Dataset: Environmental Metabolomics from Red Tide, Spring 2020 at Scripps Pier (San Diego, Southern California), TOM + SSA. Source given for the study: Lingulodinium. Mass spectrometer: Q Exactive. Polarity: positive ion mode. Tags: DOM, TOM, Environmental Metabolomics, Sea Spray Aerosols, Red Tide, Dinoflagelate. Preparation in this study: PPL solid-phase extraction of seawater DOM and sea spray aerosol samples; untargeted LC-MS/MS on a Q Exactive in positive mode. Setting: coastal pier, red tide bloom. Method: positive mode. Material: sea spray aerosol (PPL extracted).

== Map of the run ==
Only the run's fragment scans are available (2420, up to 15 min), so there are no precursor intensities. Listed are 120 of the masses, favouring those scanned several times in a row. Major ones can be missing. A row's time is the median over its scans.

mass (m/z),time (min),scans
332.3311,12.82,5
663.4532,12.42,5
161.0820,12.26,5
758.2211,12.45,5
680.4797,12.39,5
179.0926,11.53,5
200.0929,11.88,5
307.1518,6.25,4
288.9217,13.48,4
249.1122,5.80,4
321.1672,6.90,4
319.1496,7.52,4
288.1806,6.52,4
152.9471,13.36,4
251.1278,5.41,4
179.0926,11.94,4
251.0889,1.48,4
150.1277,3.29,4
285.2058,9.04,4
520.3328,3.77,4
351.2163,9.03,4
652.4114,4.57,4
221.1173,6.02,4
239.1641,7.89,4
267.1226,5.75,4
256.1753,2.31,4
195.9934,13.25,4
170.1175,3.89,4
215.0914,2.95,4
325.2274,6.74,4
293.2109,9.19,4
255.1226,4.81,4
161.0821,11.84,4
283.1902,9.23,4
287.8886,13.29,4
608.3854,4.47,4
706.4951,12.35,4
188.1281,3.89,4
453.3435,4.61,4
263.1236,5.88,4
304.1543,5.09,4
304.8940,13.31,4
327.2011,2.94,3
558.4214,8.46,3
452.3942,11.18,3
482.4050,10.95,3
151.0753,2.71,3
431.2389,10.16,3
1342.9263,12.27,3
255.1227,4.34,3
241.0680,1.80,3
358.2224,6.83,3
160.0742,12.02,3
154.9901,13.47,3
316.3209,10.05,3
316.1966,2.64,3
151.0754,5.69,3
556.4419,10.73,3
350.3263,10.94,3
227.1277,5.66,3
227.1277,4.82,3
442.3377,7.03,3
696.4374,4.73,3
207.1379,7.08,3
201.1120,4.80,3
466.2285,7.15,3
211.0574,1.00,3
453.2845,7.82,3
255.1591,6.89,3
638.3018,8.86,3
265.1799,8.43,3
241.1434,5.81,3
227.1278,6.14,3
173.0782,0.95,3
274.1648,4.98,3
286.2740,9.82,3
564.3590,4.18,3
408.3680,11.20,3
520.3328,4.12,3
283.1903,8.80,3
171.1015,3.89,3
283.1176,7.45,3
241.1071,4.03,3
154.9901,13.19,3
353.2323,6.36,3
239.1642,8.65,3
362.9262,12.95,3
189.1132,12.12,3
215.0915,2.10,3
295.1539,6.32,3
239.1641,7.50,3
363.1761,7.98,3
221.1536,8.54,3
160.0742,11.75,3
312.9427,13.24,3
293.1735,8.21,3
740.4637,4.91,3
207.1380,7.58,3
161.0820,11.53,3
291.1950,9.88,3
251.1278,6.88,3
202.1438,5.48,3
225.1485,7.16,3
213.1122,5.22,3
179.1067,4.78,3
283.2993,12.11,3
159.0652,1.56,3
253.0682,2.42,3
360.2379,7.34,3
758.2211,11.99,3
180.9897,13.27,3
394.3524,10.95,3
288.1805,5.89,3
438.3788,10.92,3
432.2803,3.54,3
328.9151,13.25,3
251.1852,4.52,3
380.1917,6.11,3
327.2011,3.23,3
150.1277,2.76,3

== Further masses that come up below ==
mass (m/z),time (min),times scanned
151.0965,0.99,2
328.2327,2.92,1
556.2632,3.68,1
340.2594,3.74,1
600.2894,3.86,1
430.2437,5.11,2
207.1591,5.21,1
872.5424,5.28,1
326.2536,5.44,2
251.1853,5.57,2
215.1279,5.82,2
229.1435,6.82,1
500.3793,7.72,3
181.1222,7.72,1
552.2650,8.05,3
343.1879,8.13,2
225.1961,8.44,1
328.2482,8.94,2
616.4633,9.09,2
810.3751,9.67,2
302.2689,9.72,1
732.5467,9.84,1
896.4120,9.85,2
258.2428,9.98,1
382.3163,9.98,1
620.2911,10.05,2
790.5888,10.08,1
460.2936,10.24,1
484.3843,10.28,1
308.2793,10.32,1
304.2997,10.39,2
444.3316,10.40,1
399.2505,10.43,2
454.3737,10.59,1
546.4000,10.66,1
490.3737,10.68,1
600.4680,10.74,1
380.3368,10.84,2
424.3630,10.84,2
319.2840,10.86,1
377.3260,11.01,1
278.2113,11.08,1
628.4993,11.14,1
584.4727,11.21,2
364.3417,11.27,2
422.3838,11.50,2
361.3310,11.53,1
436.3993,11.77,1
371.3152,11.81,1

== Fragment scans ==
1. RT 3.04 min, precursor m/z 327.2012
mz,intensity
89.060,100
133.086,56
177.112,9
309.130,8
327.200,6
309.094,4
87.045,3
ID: Tentatively heptaethylene glycol, OCCOCCOCCOCCOCCOCCOCCO or a related isomer (C14H30O8, [M+H]+). (p = 0.68).
Peak assignments: m/z 89.060 C4H9O2+ | m/z 177.112 C8H17O4+ | m/z 327.200 C14H31O8+ (precursor)
Candidates for C14H30O8 [M+H]+, with the chance of each: heptaethylene glycol, OCCOCCOCCOCCOCCOCCOCCO: 14% | none of these: 86%

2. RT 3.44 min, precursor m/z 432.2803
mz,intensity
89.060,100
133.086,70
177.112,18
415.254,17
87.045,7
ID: Likely Nonaethylene glycol, OCCOCCOCCOCCOCCOCCOCCOCCOCCO (C18H38O10, [M+NH4]+). (p = 0.88).
Peak assignments: m/z 87.045 C4H7O2+ | m/z 89.060 C4H9O2+ from *CCOCCO | m/z 177.112 C8H17O4+ from *CCOCCOCCOCCO | m/z 415.254 C18H39O10+ (NH3 lost)
Candidates for C18H38O10 [M+NH4]+, with the chance of each: Nonaethylene glycol, OCCOCCOCCOCCOCCOCCOCCOCCOCCO: 88% | none of these: 12%

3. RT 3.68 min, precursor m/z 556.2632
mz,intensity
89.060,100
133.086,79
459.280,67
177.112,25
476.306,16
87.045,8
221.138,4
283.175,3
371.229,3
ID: Tentatively O=S(=O)(O)OCCOCCOCCOCCOCCOCCOCCOCCOCCOCCO (C20H42O14S, [M+NH4]+). (p = 0.65).
Peak assignments: m/z 87.045 C4H7O2+ | m/z 89.060 C4H9O2+ | m/z 177.112 C8H17O4+ | m/z 221.138 C10H21O5+ | m/z 459.280 C20H43O11+ (H3NO3S lost)
Candidates for C20H42O14S [M+NH4]+, with the chance of each: O=S(=O)(O)OCCOCCOCCOCCOCCOCCOCCOCCOCCOCCO: 65% | none of these: 35%

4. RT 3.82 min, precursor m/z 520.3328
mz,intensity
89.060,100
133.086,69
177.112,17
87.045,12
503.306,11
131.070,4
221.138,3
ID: [M+NH4]+ of undecaethylene glycol (C22H46O12); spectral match. OCCOCCOCCOCCOCCOCCOCCOCCOCCOCCOCCO.
Peak assignments: m/z 87.045 C4H7O2+ | m/z 89.060 C4H9O2+ from *CCOCCO | m/z 131.070 C6H11O3+ | m/z 177.112 C8H17O4+ from *CCOCCOCCOCCO | m/z 221.138 C10H21O5+ from *CCOCCOCCOCCOCCO | m/z 503.306 C22H47O12+ (NH3 lost)

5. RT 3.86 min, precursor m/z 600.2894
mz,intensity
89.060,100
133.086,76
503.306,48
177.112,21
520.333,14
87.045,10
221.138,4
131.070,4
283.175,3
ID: Tentatively O=S(=O)(O)OCCOCCOCCOCCOCCOCCOCCOCCOCCOCCOCCO (C22H46O15S, [M+NH4]+). (p = 0.67).
Peak assignments: m/z 87.045 C4H7O2+ | m/z 89.060 C4H9O2+ | m/z 177.112 C8H17O4+ | m/z 221.138 C10H21O5+ | m/z 503.306 C22H47O12+ (H3NO3S lost)
Candidates for C22H46O15S [M+NH4]+, with the chance of each: O=S(=O)(O)OCCOCCOCCOCCOCCOCCOCCOCCOCCOCCOCCO: 67% | none of these: 33%

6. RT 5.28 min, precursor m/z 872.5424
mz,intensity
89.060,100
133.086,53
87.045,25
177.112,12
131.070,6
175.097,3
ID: Likely OCCOCCOCCOCCOCCOCCOCCOCCOCCOCCOCCOCCOCCOCCOCCOCCOCCOCCOCCO (C38H78O20, [M+NH4]+). (p = 0.73).
Peak assignments: m/z 87.045 C4H7O2+ | m/z 89.060 C4H9O2+ from *CCOCCO | m/z 131.070 C6H11O3+ | m/z 177.112 C8H17O4+ from *CCOCCOCCOCCO
Candidates for C38H78O20 [M+NH4]+, with the chance of each: OCCOCCOCCOCCOCCOCCOCCOCCOCCOCCOCCOCCOCCOCCOCCOCCOCCOCCOCCO: 73% | none of these: 27%

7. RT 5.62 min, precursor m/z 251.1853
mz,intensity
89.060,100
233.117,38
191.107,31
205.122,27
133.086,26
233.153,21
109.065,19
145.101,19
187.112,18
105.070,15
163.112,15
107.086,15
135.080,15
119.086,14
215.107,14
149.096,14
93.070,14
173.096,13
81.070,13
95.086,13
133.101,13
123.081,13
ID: Likely Tetraethyleneglycol monobutyl ether, CCCCOCCOCCOCCOCCO or a close isomer (C12H26O5, [M+H]+). (p = 0.75).
Peak assignments: m/z 81.070 C6H9+ | m/z 89.060 C4H9O2+ | m/z 93.070 C7H9+ | m/z 95.086 C7H11+ | m/z 105.070 C8H9+ | m/z 107.086 C8H11+ | m/z 109.065 C7H9O+ | m/z 119.086 C9H11+ | m/z 163.112 C11H15O+
Candidates for C12H26O5 [M+H]+, with the chance of each: Tetraethyleneglycol monobutyl ether, CCCCOCCOCCOCCOCCO: 32% | none of these: 68%

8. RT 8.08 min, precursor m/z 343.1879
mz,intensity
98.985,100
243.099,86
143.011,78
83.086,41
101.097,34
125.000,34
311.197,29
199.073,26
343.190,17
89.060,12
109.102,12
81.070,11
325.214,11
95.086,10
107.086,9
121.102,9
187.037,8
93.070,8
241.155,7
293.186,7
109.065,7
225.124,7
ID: Tentatively bis(2-butoxyethyl) 2-hydroxyethyl phosphate, CCCCOCCOP(=O)(OCCO)OCCOCCCC (C14H31O7P, [M+H]+). (p = 0.59).
Peak assignments: m/z 81.070 C6H9+ | m/z 83.086 C6H11+ | m/z 89.060 C4H9O2+ | m/z 93.070 C7H9+ | m/z 95.086 C7H11+ | m/z 98.985 H4O4P+ | m/z 101.097 C6H13O+ | m/z 107.086 C8H11+ | m/z 109.065 C7H9O+ | m/z 109.102 C8H13+ | m/z 125.000 C2H6O4P+ | m/z 143.011 C2H8O5P+ | m/z 187.037 C4H12O6P+ | m/z 199.073 C6H16O5P+ | m/z 243.099 C8H20O6P+ | m/z 343.190 C14H32O7P+ (precursor)
Candidates for C14H31O7P [M+H]+, with the chance of each: bis(2-butoxyethyl) 2-hydroxyethyl phosphate, CCCCOCCOP(=O)(OCCO)OCCOCCCC: 59% | CCCCOCCOCCOP(=O)(O)OCCOCCCC (in silico): 5% | none of these: 36%

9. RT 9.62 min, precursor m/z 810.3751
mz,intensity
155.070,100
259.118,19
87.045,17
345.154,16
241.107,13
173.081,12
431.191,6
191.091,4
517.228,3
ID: Likely CC(O)CC(=O)OC(C)CC(=O)OC(C)CC(=O)OC(C)CC(=O)OC(C)CC(=O)OC(C)CC(=O)OC(C)CC(=O)OC(C)CC(=O)OC(C)CC(=O)O (C36H56O19, [M+NH4]+). (p = 0.75).
Peak assignments: m/z 87.045 C4H7O2+ | m/z 155.070 C8H11O3+ | m/z 173.081 C8H13O4+ | m/z 241.107 C12H17O5+ | m/z 259.118 C12H19O6+ | m/z 345.154 C16H25O8+ | m/z 431.191 C20H31O10+
Candidates for C36H56O19 [M+NH4]+, with the chance of each: CC(O)CC(=O)OC(C)CC(=O)OC(C)CC(=O)OC(C)CC(=O)OC(C)CC(=O)OC(C)CC(=O)OC(C)CC(=O)OC(C)CC(=O)OC(C)CC(=O)O: 75% | none of these: 25%

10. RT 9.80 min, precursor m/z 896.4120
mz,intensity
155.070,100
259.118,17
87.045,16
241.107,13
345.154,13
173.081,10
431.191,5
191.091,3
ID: Likely CC(O)CC(=O)OC(C)CC(=O)OC(C)CC(=O)OC(C)CC(=O)OC(C)CC(=O)OC(C)CC(=O)OC(C)CC(=O)OC(C)CC(=O)OC(C)CC(=O)OC(C)CC(=O)O (C40H62O21, [M+NH4]+). (p = 0.71).
Peak assignments: m/z 87.045 C4H7O2+ | m/z 155.070 C8H11O3+ | m/z 173.081 C8H13O4+ | m/z 241.107 C12H17O5+ | m/z 259.118 C12H19O6+ | m/z 345.154 C16H25O8+ | m/z 431.191 C20H31O10+
Candidates for C40H62O21 [M+NH4]+, with the chance of each: CC(O)CC(=O)OC(C)CC(=O)OC(C)CC(=O)OC(C)CC(=O)OC(C)CC(=O)OC(C)CC(=O)OC(C)CC(=O)OC(C)CC(=O)OC(C)CC(=O)OC(C)CC(=O)O: 71% | none of these: 29%

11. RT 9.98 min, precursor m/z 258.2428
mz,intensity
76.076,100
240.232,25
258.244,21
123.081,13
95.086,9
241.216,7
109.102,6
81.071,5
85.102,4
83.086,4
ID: C15H31NO2, seen as [M+H]+. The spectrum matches Lauric isopropanolamide, CCCCCCCCCCCC(=O)NCC(C)O (MSI level 2). Chain isomers are possible.
Peak assignments: m/z 76.076 C3H10NO+ | m/z 81.071 C6H9+ | m/z 83.086 C6H11+ | m/z 85.102 C6H13+ | m/z 95.086 C7H11+ | m/z 109.102 C8H13+ | m/z 240.232 C15H30NO+ (H2O lost) | m/z 241.216 C15H29O2+ (NH3 lost) | m/z 258.244 C15H32NO2+ (precursor)

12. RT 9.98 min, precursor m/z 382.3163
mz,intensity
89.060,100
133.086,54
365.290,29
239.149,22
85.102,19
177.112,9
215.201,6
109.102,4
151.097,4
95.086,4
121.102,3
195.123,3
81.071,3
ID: Tentatively 3,6,9,12,15-Pentaoxatetracosan-1-ol, CCCCCCCCCOCCOCCOCCOCCOCCO or a related isomer (C19H40O6, [M+NH4]+). (p = 0.51).
Peak assignments: m/z 85.102 C6H13+ | m/z 89.060 C4H9O2+ | m/z 109.102 C8H13+ | m/z 151.097 C6H15O4+ | m/z 177.112 C8H17O4+ | m/z 239.149 C10H23O6+ | m/z 365.290 C19H41O6+ (NH3 lost)
Candidates for C19H40O6 [M+NH4]+, with the chance of each: 3,6,9,12,15-Pentaoxatetracosan-1-ol, CCCCCCCCCOCCOCCOCCOCCOCCO: 32% | none of these: 68%

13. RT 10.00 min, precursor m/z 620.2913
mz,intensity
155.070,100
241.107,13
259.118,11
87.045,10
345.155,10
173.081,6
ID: Tentatively CC1CC(=O)OC(C)CC(=O)OC(C)CC(=O)OC(C)CC(=O)OC(C)CC(=O)OC(C)CC(=O)OC(C)CC(=O)O1 or a related isomer (C28H42O14, [M+NH4]+). (p = 0.51).
Peak assignments: m/z 87.045 C4H7O2+ | m/z 155.070 C8H11O3+ | m/z 173.081 C8H13O4+ | m/z 241.107 C12H17O5+ | m/z 259.118 C12H19O6+ | m/z 345.155 C16H25O8+
Candidates for C28H42O14 [M+NH4]+, with the chance of each: CC1CC(=O)OC(C)CC(=O)OC(C)CC(=O)OC(C)CC(=O)OC(C)CC(=O)OC(C)CC(=O)OC(C)CC(=O)O1: 42% | CCC1OC(=O)C(CC)OC(=O)C(CC)OC(=O)C(CC)OC(=O)C(CC)OC(=O)C(CC)OC(=O)C(CC)OC1=O: 3% | none of these: 55%

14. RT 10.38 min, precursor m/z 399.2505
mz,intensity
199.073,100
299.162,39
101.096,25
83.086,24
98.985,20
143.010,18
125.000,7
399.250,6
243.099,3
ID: Putatively Tri(butoxyethyl)phosphate (C18H39O7P, [M+H]+): CCCCOCCOP(=O)(OCCOCCCC)OCCOCCCC No standard was run, so an isomer is possible.
Peak assignments: m/z 83.086 C6H11+ | m/z 98.985 H4O4P+ | m/z 101.096 C6H13O+ from *CCOCCCC | m/z 125.000 C2H6O4P+ | m/z 143.010 C2H8O5P+ | m/z 199.073 C6H16O5P+ | m/z 243.099 C8H20O6P+ | m/z 299.162 C12H28O6P+ from *OP(=O)(OCCOCCCC)OCCOCCCC | m/z 399.250 C18H40O7P+ (precursor)

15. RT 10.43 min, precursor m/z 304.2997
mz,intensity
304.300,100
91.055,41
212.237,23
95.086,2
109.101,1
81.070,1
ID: Benzododecinium, CCCCCCCCCCCC[N+](C)(C)Cc1ccccc1 or a close isomer (C21H38N, [M]+). (p = 0.96). Class: Benzene and substituted derivatives.
Peak assignments: m/z 91.055 C7H7+ | m/z 95.086 C7H11+ | m/z 212.237 C14H30N+ (C7H8 lost) | m/z 304.300 C21H38N+ (precursor)

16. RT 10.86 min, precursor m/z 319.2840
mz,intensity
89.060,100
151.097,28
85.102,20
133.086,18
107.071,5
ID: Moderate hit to Triethylene Glycol Monododecyl Ether, C(CO)OCCOCCOCCCCCCCCCCCC; C18H38O4 as [M+H]+. The formula is firmer than the structure. Chain isomers are possible.
Peak assignments: m/z 85.102 C6H13+ | m/z 107.071 C4H11O3+ | m/z 151.097 C6H15O4+

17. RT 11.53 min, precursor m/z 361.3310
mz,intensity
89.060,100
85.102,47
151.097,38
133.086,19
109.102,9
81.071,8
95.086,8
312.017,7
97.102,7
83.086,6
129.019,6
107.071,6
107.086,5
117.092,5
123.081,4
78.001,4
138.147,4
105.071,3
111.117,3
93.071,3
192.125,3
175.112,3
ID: Likely 2-[2-(2-pentadecoxyethoxy)ethoxy]ethanol, CCCCCCCCCCCCCCCOCCOCCOCCO or a close isomer (C21H44O4, [M+H]+). (p = 0.72).
Peak assignments: m/z 81.071 C6H9+ | m/z 83.086 C6H11+ | m/z 85.102 C6H13+ | m/z 95.086 C7H11+ | m/z 97.102 C7H13+ | m/z 107.071 C4H11O3+ | m/z 107.086 C8H11+ | m/z 109.102 C8H13+ | m/z 117.092 C6H13O2+ | m/z 151.097 C6H15O4+

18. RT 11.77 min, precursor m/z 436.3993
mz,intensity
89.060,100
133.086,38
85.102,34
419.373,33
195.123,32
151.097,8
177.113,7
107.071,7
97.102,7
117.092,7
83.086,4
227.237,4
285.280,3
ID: Likely 2-[2-[2-(2-hexadecoxyethoxy)ethoxy]ethoxy]ethanol, CCCCCCCCCCCCCCCCOCCOCCOCCOCCO or a close isomer (C24H50O5, [M+NH4]+). (p = 0.73). Class: Organooxygen compounds.
Peak assignments: m/z 85.102 C6H13+ | m/z 97.102 C7H13+ | m/z 107.071 C4H11O3+ | m/z 117.092 C6H13O2+ | m/z 151.097 C6H15O4+ | m/z 195.123 C8H19O5+ | m/z 419.373 C24H51O5+ (NH3 lost)

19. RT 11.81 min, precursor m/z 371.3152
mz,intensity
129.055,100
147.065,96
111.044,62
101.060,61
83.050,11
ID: Putatively Di(2-ethylhexyl) adipate (C22H42O4, [M+H]+): CCC(CCCC)COC(=O)CCCCC(=O)OCC(CC)CCCC No standard was run, so an isomer is possible.
Peak assignments: m/z 83.050 C5H7O+ | m/z 101.060 C5H9O2+ | m/z 111.044 C6H7O2+ | m/z 129.055 C6H9O3+ | m/z 147.065 C6H11O4+

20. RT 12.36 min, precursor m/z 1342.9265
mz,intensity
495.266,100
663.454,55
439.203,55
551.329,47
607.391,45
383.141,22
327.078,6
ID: Likely Tris(2,4-di-tert-butylphenyl)phosphate, CC(C)(C)c1ccc(OP(=O)(Oc2ccc(C(C)(C)C)cc2C(C)(C)C)Oc2ccc(C(C)(C)C)cc2C(C)(C)C)c(C(C)(C)C)c1 (C42H63O4P, [2M+NH4]+). Another ion of the same compound would help confirm this. (p = 0.74).
Peak assignments: m/z 383.141 C22H24O4P+

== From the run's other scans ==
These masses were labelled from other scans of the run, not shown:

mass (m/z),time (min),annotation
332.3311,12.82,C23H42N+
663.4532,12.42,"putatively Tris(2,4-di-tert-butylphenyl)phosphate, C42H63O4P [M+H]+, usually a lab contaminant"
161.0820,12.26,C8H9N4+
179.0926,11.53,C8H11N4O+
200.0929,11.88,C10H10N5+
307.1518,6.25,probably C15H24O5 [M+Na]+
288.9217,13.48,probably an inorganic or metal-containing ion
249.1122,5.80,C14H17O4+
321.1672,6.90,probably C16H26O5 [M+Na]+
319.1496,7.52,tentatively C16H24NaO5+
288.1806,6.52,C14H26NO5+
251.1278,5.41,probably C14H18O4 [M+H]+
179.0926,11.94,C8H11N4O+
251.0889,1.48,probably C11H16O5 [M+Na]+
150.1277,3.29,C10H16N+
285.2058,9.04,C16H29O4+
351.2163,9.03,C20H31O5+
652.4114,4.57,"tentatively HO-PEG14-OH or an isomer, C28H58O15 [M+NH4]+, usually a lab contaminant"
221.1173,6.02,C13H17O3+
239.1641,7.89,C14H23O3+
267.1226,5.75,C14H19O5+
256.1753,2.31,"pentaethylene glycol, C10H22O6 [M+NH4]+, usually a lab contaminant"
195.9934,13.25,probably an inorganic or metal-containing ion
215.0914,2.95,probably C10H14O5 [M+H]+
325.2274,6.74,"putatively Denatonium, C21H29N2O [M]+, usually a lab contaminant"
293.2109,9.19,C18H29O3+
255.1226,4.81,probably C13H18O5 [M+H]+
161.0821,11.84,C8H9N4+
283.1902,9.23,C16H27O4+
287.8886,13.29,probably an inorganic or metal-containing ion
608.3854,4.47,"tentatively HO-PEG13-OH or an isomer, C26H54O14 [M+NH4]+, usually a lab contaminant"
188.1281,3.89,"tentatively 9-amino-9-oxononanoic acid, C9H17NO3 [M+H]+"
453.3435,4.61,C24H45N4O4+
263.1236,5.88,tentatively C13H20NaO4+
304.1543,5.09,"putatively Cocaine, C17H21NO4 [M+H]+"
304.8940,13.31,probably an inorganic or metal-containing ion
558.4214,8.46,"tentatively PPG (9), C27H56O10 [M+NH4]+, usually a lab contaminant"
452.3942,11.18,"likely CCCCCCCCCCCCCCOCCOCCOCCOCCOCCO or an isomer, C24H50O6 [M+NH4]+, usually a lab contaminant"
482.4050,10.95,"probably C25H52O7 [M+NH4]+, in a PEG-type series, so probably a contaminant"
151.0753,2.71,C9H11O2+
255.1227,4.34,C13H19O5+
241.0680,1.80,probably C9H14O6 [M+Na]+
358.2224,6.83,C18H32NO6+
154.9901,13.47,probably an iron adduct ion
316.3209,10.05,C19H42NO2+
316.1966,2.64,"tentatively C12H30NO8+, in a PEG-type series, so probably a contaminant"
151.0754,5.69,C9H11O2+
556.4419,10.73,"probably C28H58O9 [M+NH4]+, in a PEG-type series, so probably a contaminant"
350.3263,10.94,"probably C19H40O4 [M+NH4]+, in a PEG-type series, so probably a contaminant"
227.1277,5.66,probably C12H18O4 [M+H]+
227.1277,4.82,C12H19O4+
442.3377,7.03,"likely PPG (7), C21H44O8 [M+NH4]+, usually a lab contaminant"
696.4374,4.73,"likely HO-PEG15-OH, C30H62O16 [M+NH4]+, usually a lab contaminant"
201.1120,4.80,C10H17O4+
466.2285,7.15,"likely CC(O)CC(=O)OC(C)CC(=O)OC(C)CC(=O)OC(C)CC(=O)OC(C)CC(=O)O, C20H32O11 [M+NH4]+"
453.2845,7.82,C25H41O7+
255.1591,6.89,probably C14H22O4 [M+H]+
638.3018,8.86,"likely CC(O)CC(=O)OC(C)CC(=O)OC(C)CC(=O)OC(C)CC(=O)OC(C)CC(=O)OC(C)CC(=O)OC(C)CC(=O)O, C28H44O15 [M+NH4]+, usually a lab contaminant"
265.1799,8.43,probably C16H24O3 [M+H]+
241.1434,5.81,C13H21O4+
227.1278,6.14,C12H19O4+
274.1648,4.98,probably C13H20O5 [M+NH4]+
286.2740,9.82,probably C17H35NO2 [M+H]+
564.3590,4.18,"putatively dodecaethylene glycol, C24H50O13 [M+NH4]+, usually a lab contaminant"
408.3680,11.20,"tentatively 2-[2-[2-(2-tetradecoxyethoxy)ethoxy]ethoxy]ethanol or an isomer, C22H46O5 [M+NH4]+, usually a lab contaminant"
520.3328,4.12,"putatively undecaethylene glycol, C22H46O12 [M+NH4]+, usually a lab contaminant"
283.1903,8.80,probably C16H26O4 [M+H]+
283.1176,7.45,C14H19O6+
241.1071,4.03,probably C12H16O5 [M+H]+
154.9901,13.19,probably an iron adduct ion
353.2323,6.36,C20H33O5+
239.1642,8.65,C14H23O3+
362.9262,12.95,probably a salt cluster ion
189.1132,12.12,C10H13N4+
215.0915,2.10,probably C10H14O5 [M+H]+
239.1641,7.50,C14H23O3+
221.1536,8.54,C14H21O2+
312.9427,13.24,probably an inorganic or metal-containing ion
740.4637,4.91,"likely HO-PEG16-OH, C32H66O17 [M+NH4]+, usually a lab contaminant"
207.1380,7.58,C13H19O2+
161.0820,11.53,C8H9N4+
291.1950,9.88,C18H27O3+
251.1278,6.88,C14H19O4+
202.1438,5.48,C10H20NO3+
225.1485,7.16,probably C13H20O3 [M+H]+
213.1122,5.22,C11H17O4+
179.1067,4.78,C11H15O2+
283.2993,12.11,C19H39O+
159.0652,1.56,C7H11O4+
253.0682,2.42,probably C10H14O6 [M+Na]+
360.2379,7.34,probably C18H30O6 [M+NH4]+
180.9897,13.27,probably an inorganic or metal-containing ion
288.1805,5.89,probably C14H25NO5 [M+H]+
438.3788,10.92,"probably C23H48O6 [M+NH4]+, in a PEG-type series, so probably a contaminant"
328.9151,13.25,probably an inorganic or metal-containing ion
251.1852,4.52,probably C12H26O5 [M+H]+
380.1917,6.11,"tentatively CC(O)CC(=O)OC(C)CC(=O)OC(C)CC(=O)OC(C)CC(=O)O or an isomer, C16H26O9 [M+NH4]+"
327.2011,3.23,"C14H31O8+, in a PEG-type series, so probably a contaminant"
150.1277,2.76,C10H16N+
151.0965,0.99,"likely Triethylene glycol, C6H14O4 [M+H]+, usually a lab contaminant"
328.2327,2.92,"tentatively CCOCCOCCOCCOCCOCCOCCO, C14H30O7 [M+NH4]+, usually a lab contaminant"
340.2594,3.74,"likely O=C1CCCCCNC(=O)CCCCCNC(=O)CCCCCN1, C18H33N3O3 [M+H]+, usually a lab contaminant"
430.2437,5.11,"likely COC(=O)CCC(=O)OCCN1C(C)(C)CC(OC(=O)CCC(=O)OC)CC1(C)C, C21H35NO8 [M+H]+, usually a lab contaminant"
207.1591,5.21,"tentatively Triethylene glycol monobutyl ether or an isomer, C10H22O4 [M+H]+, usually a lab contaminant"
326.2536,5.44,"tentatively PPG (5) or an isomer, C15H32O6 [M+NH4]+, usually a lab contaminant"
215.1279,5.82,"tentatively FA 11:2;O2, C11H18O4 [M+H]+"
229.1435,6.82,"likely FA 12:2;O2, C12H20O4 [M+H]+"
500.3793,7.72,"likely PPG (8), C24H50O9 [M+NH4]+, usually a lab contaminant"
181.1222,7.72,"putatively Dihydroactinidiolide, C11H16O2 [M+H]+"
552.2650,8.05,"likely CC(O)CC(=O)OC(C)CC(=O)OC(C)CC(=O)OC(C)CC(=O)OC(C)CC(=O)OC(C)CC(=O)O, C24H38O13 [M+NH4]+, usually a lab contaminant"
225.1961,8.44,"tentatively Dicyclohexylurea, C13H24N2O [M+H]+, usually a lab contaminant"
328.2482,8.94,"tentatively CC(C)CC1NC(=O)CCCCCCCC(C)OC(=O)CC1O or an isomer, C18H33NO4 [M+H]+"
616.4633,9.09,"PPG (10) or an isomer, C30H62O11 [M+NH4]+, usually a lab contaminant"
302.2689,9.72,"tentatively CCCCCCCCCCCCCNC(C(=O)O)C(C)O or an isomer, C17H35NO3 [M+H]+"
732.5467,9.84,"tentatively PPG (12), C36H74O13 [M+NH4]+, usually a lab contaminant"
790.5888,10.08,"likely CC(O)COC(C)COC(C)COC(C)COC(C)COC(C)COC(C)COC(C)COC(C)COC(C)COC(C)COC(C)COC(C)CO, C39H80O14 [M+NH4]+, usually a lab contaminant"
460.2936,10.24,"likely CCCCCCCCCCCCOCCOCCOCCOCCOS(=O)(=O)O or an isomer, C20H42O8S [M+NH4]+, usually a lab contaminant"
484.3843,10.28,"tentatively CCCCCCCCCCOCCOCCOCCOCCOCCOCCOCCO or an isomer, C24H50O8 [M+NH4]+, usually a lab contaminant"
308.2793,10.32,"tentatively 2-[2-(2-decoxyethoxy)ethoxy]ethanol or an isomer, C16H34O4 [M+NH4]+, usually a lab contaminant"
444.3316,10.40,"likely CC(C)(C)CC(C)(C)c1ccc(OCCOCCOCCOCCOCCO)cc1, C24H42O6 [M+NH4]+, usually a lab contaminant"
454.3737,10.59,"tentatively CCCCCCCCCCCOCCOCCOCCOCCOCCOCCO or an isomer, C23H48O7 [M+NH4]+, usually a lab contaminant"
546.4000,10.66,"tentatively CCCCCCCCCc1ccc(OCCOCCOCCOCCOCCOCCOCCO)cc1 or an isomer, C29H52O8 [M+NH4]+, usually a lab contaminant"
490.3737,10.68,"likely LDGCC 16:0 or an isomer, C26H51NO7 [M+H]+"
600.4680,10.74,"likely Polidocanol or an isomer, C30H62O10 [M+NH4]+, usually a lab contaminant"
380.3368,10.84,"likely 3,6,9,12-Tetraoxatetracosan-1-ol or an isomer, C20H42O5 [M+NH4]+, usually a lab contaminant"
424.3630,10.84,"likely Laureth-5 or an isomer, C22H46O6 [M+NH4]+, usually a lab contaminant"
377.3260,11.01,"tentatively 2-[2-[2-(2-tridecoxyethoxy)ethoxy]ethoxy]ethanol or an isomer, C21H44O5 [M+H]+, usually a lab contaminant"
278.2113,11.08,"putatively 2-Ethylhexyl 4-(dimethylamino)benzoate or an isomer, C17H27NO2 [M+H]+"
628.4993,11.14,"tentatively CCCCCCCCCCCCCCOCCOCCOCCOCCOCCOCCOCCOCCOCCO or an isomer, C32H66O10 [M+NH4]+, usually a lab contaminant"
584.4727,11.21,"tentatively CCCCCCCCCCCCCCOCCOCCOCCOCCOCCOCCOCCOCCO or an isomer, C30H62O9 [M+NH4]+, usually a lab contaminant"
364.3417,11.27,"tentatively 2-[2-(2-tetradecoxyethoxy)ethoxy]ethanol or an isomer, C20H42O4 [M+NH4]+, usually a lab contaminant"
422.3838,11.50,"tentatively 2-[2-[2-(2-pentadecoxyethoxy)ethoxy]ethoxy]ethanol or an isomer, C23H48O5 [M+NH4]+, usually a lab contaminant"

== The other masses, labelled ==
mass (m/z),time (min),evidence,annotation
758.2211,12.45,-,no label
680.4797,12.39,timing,"probably [M+NH4]+ of the molecule that gives 663.4532 (putatively Tris(2,4-di-tert-butylphenyl)phosphate), usually a lab contaminant"
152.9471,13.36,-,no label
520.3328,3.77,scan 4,"putatively undecaethylene glycol, C22H46O12 [M+NH4]+, usually a lab contaminant"
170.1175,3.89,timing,probably [M+H-H2O]+ of the molecule that gives 188.1281 (tentatively 9-amino-9-oxononanoic acid)
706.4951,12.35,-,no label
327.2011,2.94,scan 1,"tentatively heptaethylene glycol or an isomer, C14H30O8 [M+H]+, usually a lab contaminant"
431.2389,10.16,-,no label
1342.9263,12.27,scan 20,"likely Tris(2,4-di-tert-butylphenyl)phosphate, C42H63O4P [2M+NH4]+, usually a lab contaminant"
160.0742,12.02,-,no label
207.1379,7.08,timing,probably [M+H-H2O]+ of the molecule that gives 225.1485 (C13H20O3)
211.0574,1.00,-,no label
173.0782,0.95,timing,"probably [M+Na]+ of the molecule that gives 151.0965 (likely Triethylene glycol), usually a lab contaminant"
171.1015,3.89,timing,probably [M+H-NH3]+ of the molecule that gives 188.1281 (tentatively 9-amino-9-oxononanoic acid)
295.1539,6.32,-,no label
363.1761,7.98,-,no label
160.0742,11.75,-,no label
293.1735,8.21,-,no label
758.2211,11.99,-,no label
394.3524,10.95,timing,"probably [M+NH4]+ of the molecule that gives 377.3260 (C21H44O5), usually a lab contaminant"
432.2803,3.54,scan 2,"likely Nonaethylene glycol, C18H38O10 [M+NH4]+, usually a lab contaminant"
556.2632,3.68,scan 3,"tentatively O=S(=O)(O)OCCOCCOCCOCCOCCOCCOCCOCCOCCOCCO, C20H42O14S [M+NH4]+, usually a lab contaminant"
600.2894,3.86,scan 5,"tentatively O=S(=O)(O)OCCOCCOCCOCCOCCOCCOCCOCCOCCOCCOCCO, C22H46O15S [M+NH4]+, usually a lab contaminant"
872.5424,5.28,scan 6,"likely OCCOCCOCCOCCOCCOCCOCCOCCOCCOCCOCCOCCOCCOCCOCCOCCOCCOCCOCCO, C38H78O20 [M+NH4]+, usually a lab contaminant"
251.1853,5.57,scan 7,"likely Tetraethyleneglycol monobutyl ether or an isomer, C12H26O5 [M+H]+, usually a lab contaminant"
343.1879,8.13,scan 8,"tentatively bis(2-butoxyethyl) 2-hydroxyethyl phosphate, C14H31O7P [M+H]+, usually a lab contaminant"
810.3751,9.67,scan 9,"likely CC(O)CC(=O)OC(C)CC(=O)OC(C)CC(=O)OC(C)CC(=O)OC(C)CC(=O)OC(C)CC(=O)OC(C)CC(=O)OC(C)CC(=O)OC(C)CC(=O)O, C36H56O19 [M+NH4]+, usually a lab contaminant"
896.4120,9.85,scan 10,"likely CC(O)CC(=O)OC(C)CC(=O)OC(C)CC(=O)OC(C)CC(=O)OC(C)CC(=O)OC(C)CC(=O)OC(C)CC(=O)OC(C)CC(=O)OC(C)CC(=O)OC(C)CC(=O)O, C40H62O21 [M+NH4]+"
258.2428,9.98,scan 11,"putatively Lauric isopropanolamide or an isomer, C15H31NO2 [M+H]+"
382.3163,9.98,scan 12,"tentatively 3,6,9,12,15-Pentaoxatetracosan-1-ol or an isomer, C19H40O6 [M+NH4]+, usually a lab contaminant"
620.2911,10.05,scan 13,"tentatively CC1CC(=O)OC(C)CC(=O)OC(C)CC(=O)OC(C)CC(=O)OC(C)CC(=O)OC(C)CC(=O)OC(C)CC(=O)O1 or an isomer, C28H42O14 [M+NH4]+, usually a lab contaminant"
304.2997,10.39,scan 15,"Benzododecinium or an isomer, C21H38N [M]+, usually a lab contaminant"
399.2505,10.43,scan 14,"putatively Tri(butoxyethyl)phosphate, C18H39O7P [M+H]+, usually a lab contaminant"
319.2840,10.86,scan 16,"tentatively Triethylene Glycol Monododecyl Ether or an isomer, C18H38O4 [M+H]+, usually a lab contaminant"
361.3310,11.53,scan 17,"likely 2-[2-(2-pentadecoxyethoxy)ethoxy]ethanol or an isomer, C21H44O4 [M+H]+, usually a lab contaminant"
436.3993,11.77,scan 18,"likely 2-[2-[2-(2-hexadecoxyethoxy)ethoxy]ethoxy]ethanol or an isomer, C24H50O5 [M+NH4]+, usually a lab contaminant"
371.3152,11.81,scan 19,"putatively Di(2-ethylhexyl) adipate, C22H42O4 [M+H]+, usually a lab contaminant"

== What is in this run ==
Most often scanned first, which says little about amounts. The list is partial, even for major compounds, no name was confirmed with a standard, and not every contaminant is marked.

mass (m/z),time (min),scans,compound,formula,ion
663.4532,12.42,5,"putatively Tris(2,4-di-tert-butylphenyl)phosphate, usually a lab contaminant",C42H63O4P,[M+H]+
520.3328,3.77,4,"putatively undecaethylene glycol, usually a lab contaminant",C22H46O12,[M+NH4]+
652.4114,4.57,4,"tentatively HO-PEG14-OH or an isomer, usually a lab contaminant",C28H58O15,[M+NH4]+
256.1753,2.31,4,"pentaethylene glycol, usually a lab contaminant",C10H22O6,[M+NH4]+
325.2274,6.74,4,"putatively Denatonium, usually a lab contaminant",C21H29N2O,[M]+
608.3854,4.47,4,"tentatively HO-PEG13-OH or an isomer, usually a lab contaminant",C26H54O14,[M+NH4]+
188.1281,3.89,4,tentatively 9-amino-9-oxononanoic acid,C9H17NO3,[M+H]+
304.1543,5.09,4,putatively Cocaine,C17H21NO4,[M+H]+
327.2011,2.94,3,"tentatively heptaethylene glycol or an isomer, usually a lab contaminant",C14H30O8,[M+H]+
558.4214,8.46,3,"tentatively PPG (9), usually a lab contaminant",C27H56O10,[M+NH4]+
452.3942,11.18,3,"likely CCCCCCCCCCCCCCOCCOCCOCCOCCOCCO or an isomer, usually a lab contaminant",C24H50O6,[M+NH4]+
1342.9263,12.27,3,"likely Tris(2,4-di-tert-butylphenyl)phosphate, usually a lab contaminant",C42H63O4P,[2M+NH4]+
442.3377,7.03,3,"likely PPG (7), usually a lab contaminant",C21H44O8,[M+NH4]+
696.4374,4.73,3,"likely HO-PEG15-OH, usually a lab contaminant",C30H62O16,[M+NH4]+
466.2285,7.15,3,likely CC(O)CC(=O)OC(C)CC(=O)OC(C)CC(=O)OC(C)CC(=O)OC(C)CC(=O)O,C20H32O11,[M+NH4]+
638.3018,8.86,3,"likely CC(O)CC(=O)OC(C)CC(=O)OC(C)CC(=O)OC(C)CC(=O)OC(C)CC(=O)OC(C)CC(=O)OC(C)CC(=O)O, usually a lab contaminant",C28H44O15,[M+NH4]+
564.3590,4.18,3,"putatively dodecaethylene glycol, usually a lab contaminant",C24H50O13,[M+NH4]+
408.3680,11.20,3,"tentatively 2-[2-[2-(2-tetradecoxyethoxy)ethoxy]ethoxy]ethanol or an isomer, usually a lab contaminant",C22H46O5,[M+NH4]+
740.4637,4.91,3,"likely HO-PEG16-OH, usually a lab contaminant",C32H66O17,[M+NH4]+
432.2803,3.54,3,"likely Nonaethylene glycol, usually a lab contaminant",C18H38O10,[M+NH4]+
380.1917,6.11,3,tentatively CC(O)CC(=O)OC(C)CC(=O)OC(C)CC(=O)OC(C)CC(=O)O or an isomer,C16H26O9,[M+NH4]+
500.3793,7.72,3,"likely PPG (8), usually a lab contaminant",C24H50O9,[M+NH4]+
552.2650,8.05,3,"likely CC(O)CC(=O)OC(C)CC(=O)OC(C)CC(=O)OC(C)CC(=O)OC(C)CC(=O)OC(C)CC(=O)O, usually a lab contaminant",C24H38O13,[M+NH4]+
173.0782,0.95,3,"likely Triethylene glycol, usually a lab contaminant",C6H14O4,probably [M+Na]+
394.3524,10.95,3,"tentatively 2-[2-[2-(2-tridecoxyethoxy)ethoxy]ethoxy]ethanol or an isomer, usually a lab contaminant",C21H44O5,probably [M+NH4]+
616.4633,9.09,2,"PPG (10) or an isomer, usually a lab contaminant",C30H62O11,[M+NH4]+
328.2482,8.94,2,tentatively CC(C)CC1NC(=O)CCCCCCCC(C)OC(=O)CC1O or an isomer,C18H33NO4,[M+H]+
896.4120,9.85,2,likely CC(O)CC(=O)OC(C)CC(=O)OC(C)CC(=O)OC(C)CC(=O)OC(C)CC(=O)OC(C)CC(=O)OC(C)CC(=O)OC(C)CC(=O)OC(C)CC(=O)OC(C)CC(=O)O,C40H62O21,[M+NH4]+
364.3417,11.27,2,"tentatively 2-[2-(2-tetradecoxyethoxy)ethoxy]ethanol or an isomer, usually a lab contaminant",C20H42O4,[M+NH4]+
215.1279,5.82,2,tentatively FA 11:2;O2,C11H18O4,[M+H]+
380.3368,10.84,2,"likely 3,6,9,12-Tetraoxatetracosan-1-ol or an isomer, usually a lab contaminant",C20H42O5,[M+NH4]+
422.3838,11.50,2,"tentatively 2-[2-[2-(2-pentadecoxyethoxy)ethoxy]ethoxy]ethanol or an isomer, usually a lab contaminant",C23H48O5,[M+NH4]+
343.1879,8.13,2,"tentatively bis(2-butoxyethyl) 2-hydroxyethyl phosphate, usually a lab contaminant",C14H31O7P,[M+H]+
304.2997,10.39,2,"Benzododecinium or an isomer, usually a lab contaminant",C21H38N,[M]+
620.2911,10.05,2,"tentatively CC1CC(=O)OC(C)CC(=O)OC(C)CC(=O)OC(C)CC(=O)OC(C)CC(=O)OC(C)CC(=O)OC(C)CC(=O)O1 or an isomer, usually a lab contaminant",C28H42O14,[M+NH4]+
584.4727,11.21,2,"tentatively CCCCCCCCCCCCCCOCCOCCOCCOCCOCCOCCOCCOCCO or an isomer, usually a lab contaminant",C30H62O9,[M+NH4]+
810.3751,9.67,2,"likely CC(O)CC(=O)OC(C)CC(=O)OC(C)CC(=O)OC(C)CC(=O)OC(C)CC(=O)OC(C)CC(=O)OC(C)CC(=O)OC(C)CC(=O)OC(C)CC(=O)O, usually a lab contaminant",C36H56O19,[M+NH4]+
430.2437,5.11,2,"likely COC(=O)CCC(=O)OCCN1C(C)(C)CC(OC(=O)CCC(=O)OC)CC1(C)C, usually a lab contaminant",C21H35NO8,[M+H]+
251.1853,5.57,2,"likely Tetraethyleneglycol monobutyl ether or an isomer, usually a lab contaminant",C12H26O5,[M+H]+
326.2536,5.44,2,"tentatively PPG (5) or an isomer, usually a lab contaminant",C15H32O6,[M+NH4]+
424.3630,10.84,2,"likely Laureth-5 or an isomer, usually a lab contaminant",C22H46O6,[M+NH4]+
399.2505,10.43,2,"putatively Tri(butoxyethyl)phosphate, usually a lab contaminant",C18H39O7P,[M+H]+
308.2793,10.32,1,"tentatively 2-[2-(2-decoxyethoxy)ethoxy]ethanol or an isomer, usually a lab contaminant",C16H34O4,[M+NH4]+
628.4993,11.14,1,"tentatively CCCCCCCCCCCCCCOCCOCCOCCOCCOCCOCCOCCOCCOCCO or an isomer, usually a lab contaminant",C32H66O10,[M+NH4]+
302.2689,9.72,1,tentatively CCCCCCCCCCCCCNC(C(=O)O)C(C)O or an isomer,C17H35NO3,[M+H]+
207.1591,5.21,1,"tentatively Triethylene glycol monobutyl ether or an isomer, usually a lab contaminant",C10H22O4,[M+H]+
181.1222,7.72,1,putatively Dihydroactinidiolide,C11H16O2,[M+H]+
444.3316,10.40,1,"likely CC(C)(C)CC(C)(C)c1ccc(OCCOCCOCCOCCOCCO)cc1, usually a lab contaminant",C24H42O6,[M+NH4]+
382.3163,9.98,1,"tentatively 3,6,9,12,15-Pentaoxatetracosan-1-ol or an isomer, usually a lab contaminant",C19H40O6,[M+NH4]+
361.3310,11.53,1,"likely 2-[2-(2-pentadecoxyethoxy)ethoxy]ethanol or an isomer, usually a lab contaminant",C21H44O4,[M+H]+
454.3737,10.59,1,"tentatively CCCCCCCCCCCOCCOCCOCCOCCOCCOCCO or an isomer, usually a lab contaminant",C23H48O7,[M+NH4]+
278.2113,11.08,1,putatively 2-Ethylhexyl 4-(dimethylamino)benzoate or an isomer,C17H27NO2,[M+H]+
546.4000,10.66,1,"tentatively CCCCCCCCCc1ccc(OCCOCCOCCOCCOCCOCCOCCO)cc1 or an isomer, usually a lab contaminant",C29H52O8,[M+NH4]+
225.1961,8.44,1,"tentatively Dicyclohexylurea, usually a lab contaminant",C13H24N2O,[M+H]+
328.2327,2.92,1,"tentatively CCOCCOCCOCCOCCOCCOCCO, usually a lab contaminant",C14H30O7,[M+NH4]+
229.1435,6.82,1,likely FA 12:2;O2,C12H20O4,[M+H]+
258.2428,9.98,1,putatively Lauric isopropanolamide or an isomer,C15H31NO2,[M+H]+
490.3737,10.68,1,likely LDGCC 16:0 or an isomer,C26H51NO7,[M+H]+
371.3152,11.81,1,"putatively Di(2-ethylhexyl) adipate, usually a lab contaminant",C22H42O4,[M+H]+
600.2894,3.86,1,"tentatively O=S(=O)(O)OCCOCCOCCOCCOCCOCCOCCOCCOCCOCCOCCO, usually a lab contaminant",C22H46O15S,[M+NH4]+
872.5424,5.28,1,"likely OCCOCCOCCOCCOCCOCCOCCOCCOCCOCCOCCOCCOCCOCCOCCOCCOCCOCCOCCO, usually a lab contaminant",C38H78O20,[M+NH4]+
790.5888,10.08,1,"likely CC(O)COC(C)COC(C)COC(C)COC(C)COC(C)COC(C)COC(C)COC(C)COC(C)COC(C)COC(C)COC(C)CO, usually a lab contaminant",C39H80O14,[M+NH4]+
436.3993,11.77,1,"likely 2-[2-[2-(2-hexadecoxyethoxy)ethoxy]ethoxy]ethanol or an isomer, usually a lab contaminant",C24H50O5,[M+NH4]+
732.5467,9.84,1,"tentatively PPG (12), usually a lab contaminant",C36H74O13,[M+NH4]+
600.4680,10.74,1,"likely Polidocanol or an isomer, usually a lab contaminant",C30H62O10,[M+NH4]+
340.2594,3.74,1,"likely O=C1CCCCCNC(=O)CCCCCNC(=O)CCCCCN1, usually a lab contaminant",C18H33N3O3,[M+H]+
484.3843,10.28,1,"tentatively CCCCCCCCCCOCCOCCOCCOCCOCCOCCOCCO or an isomer, usually a lab contaminant",C24H50O8,[M+NH4]+
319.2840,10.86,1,"tentatively Triethylene Glycol Monododecyl Ether or an isomer, usually a lab contaminant",C18H38O4,[M+H]+
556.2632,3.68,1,"tentatively O=S(=O)(O)OCCOCCOCCOCCOCCOCCOCCOCCOCCOCCO, usually a lab contaminant",C20H42O14S,[M+NH4]+
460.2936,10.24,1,"likely CCCCCCCCCCCCOCCOCCOCCOCCOS(=O)(=O)O or an isomer, usually a lab contaminant",C20H42O8S,[M+NH4]+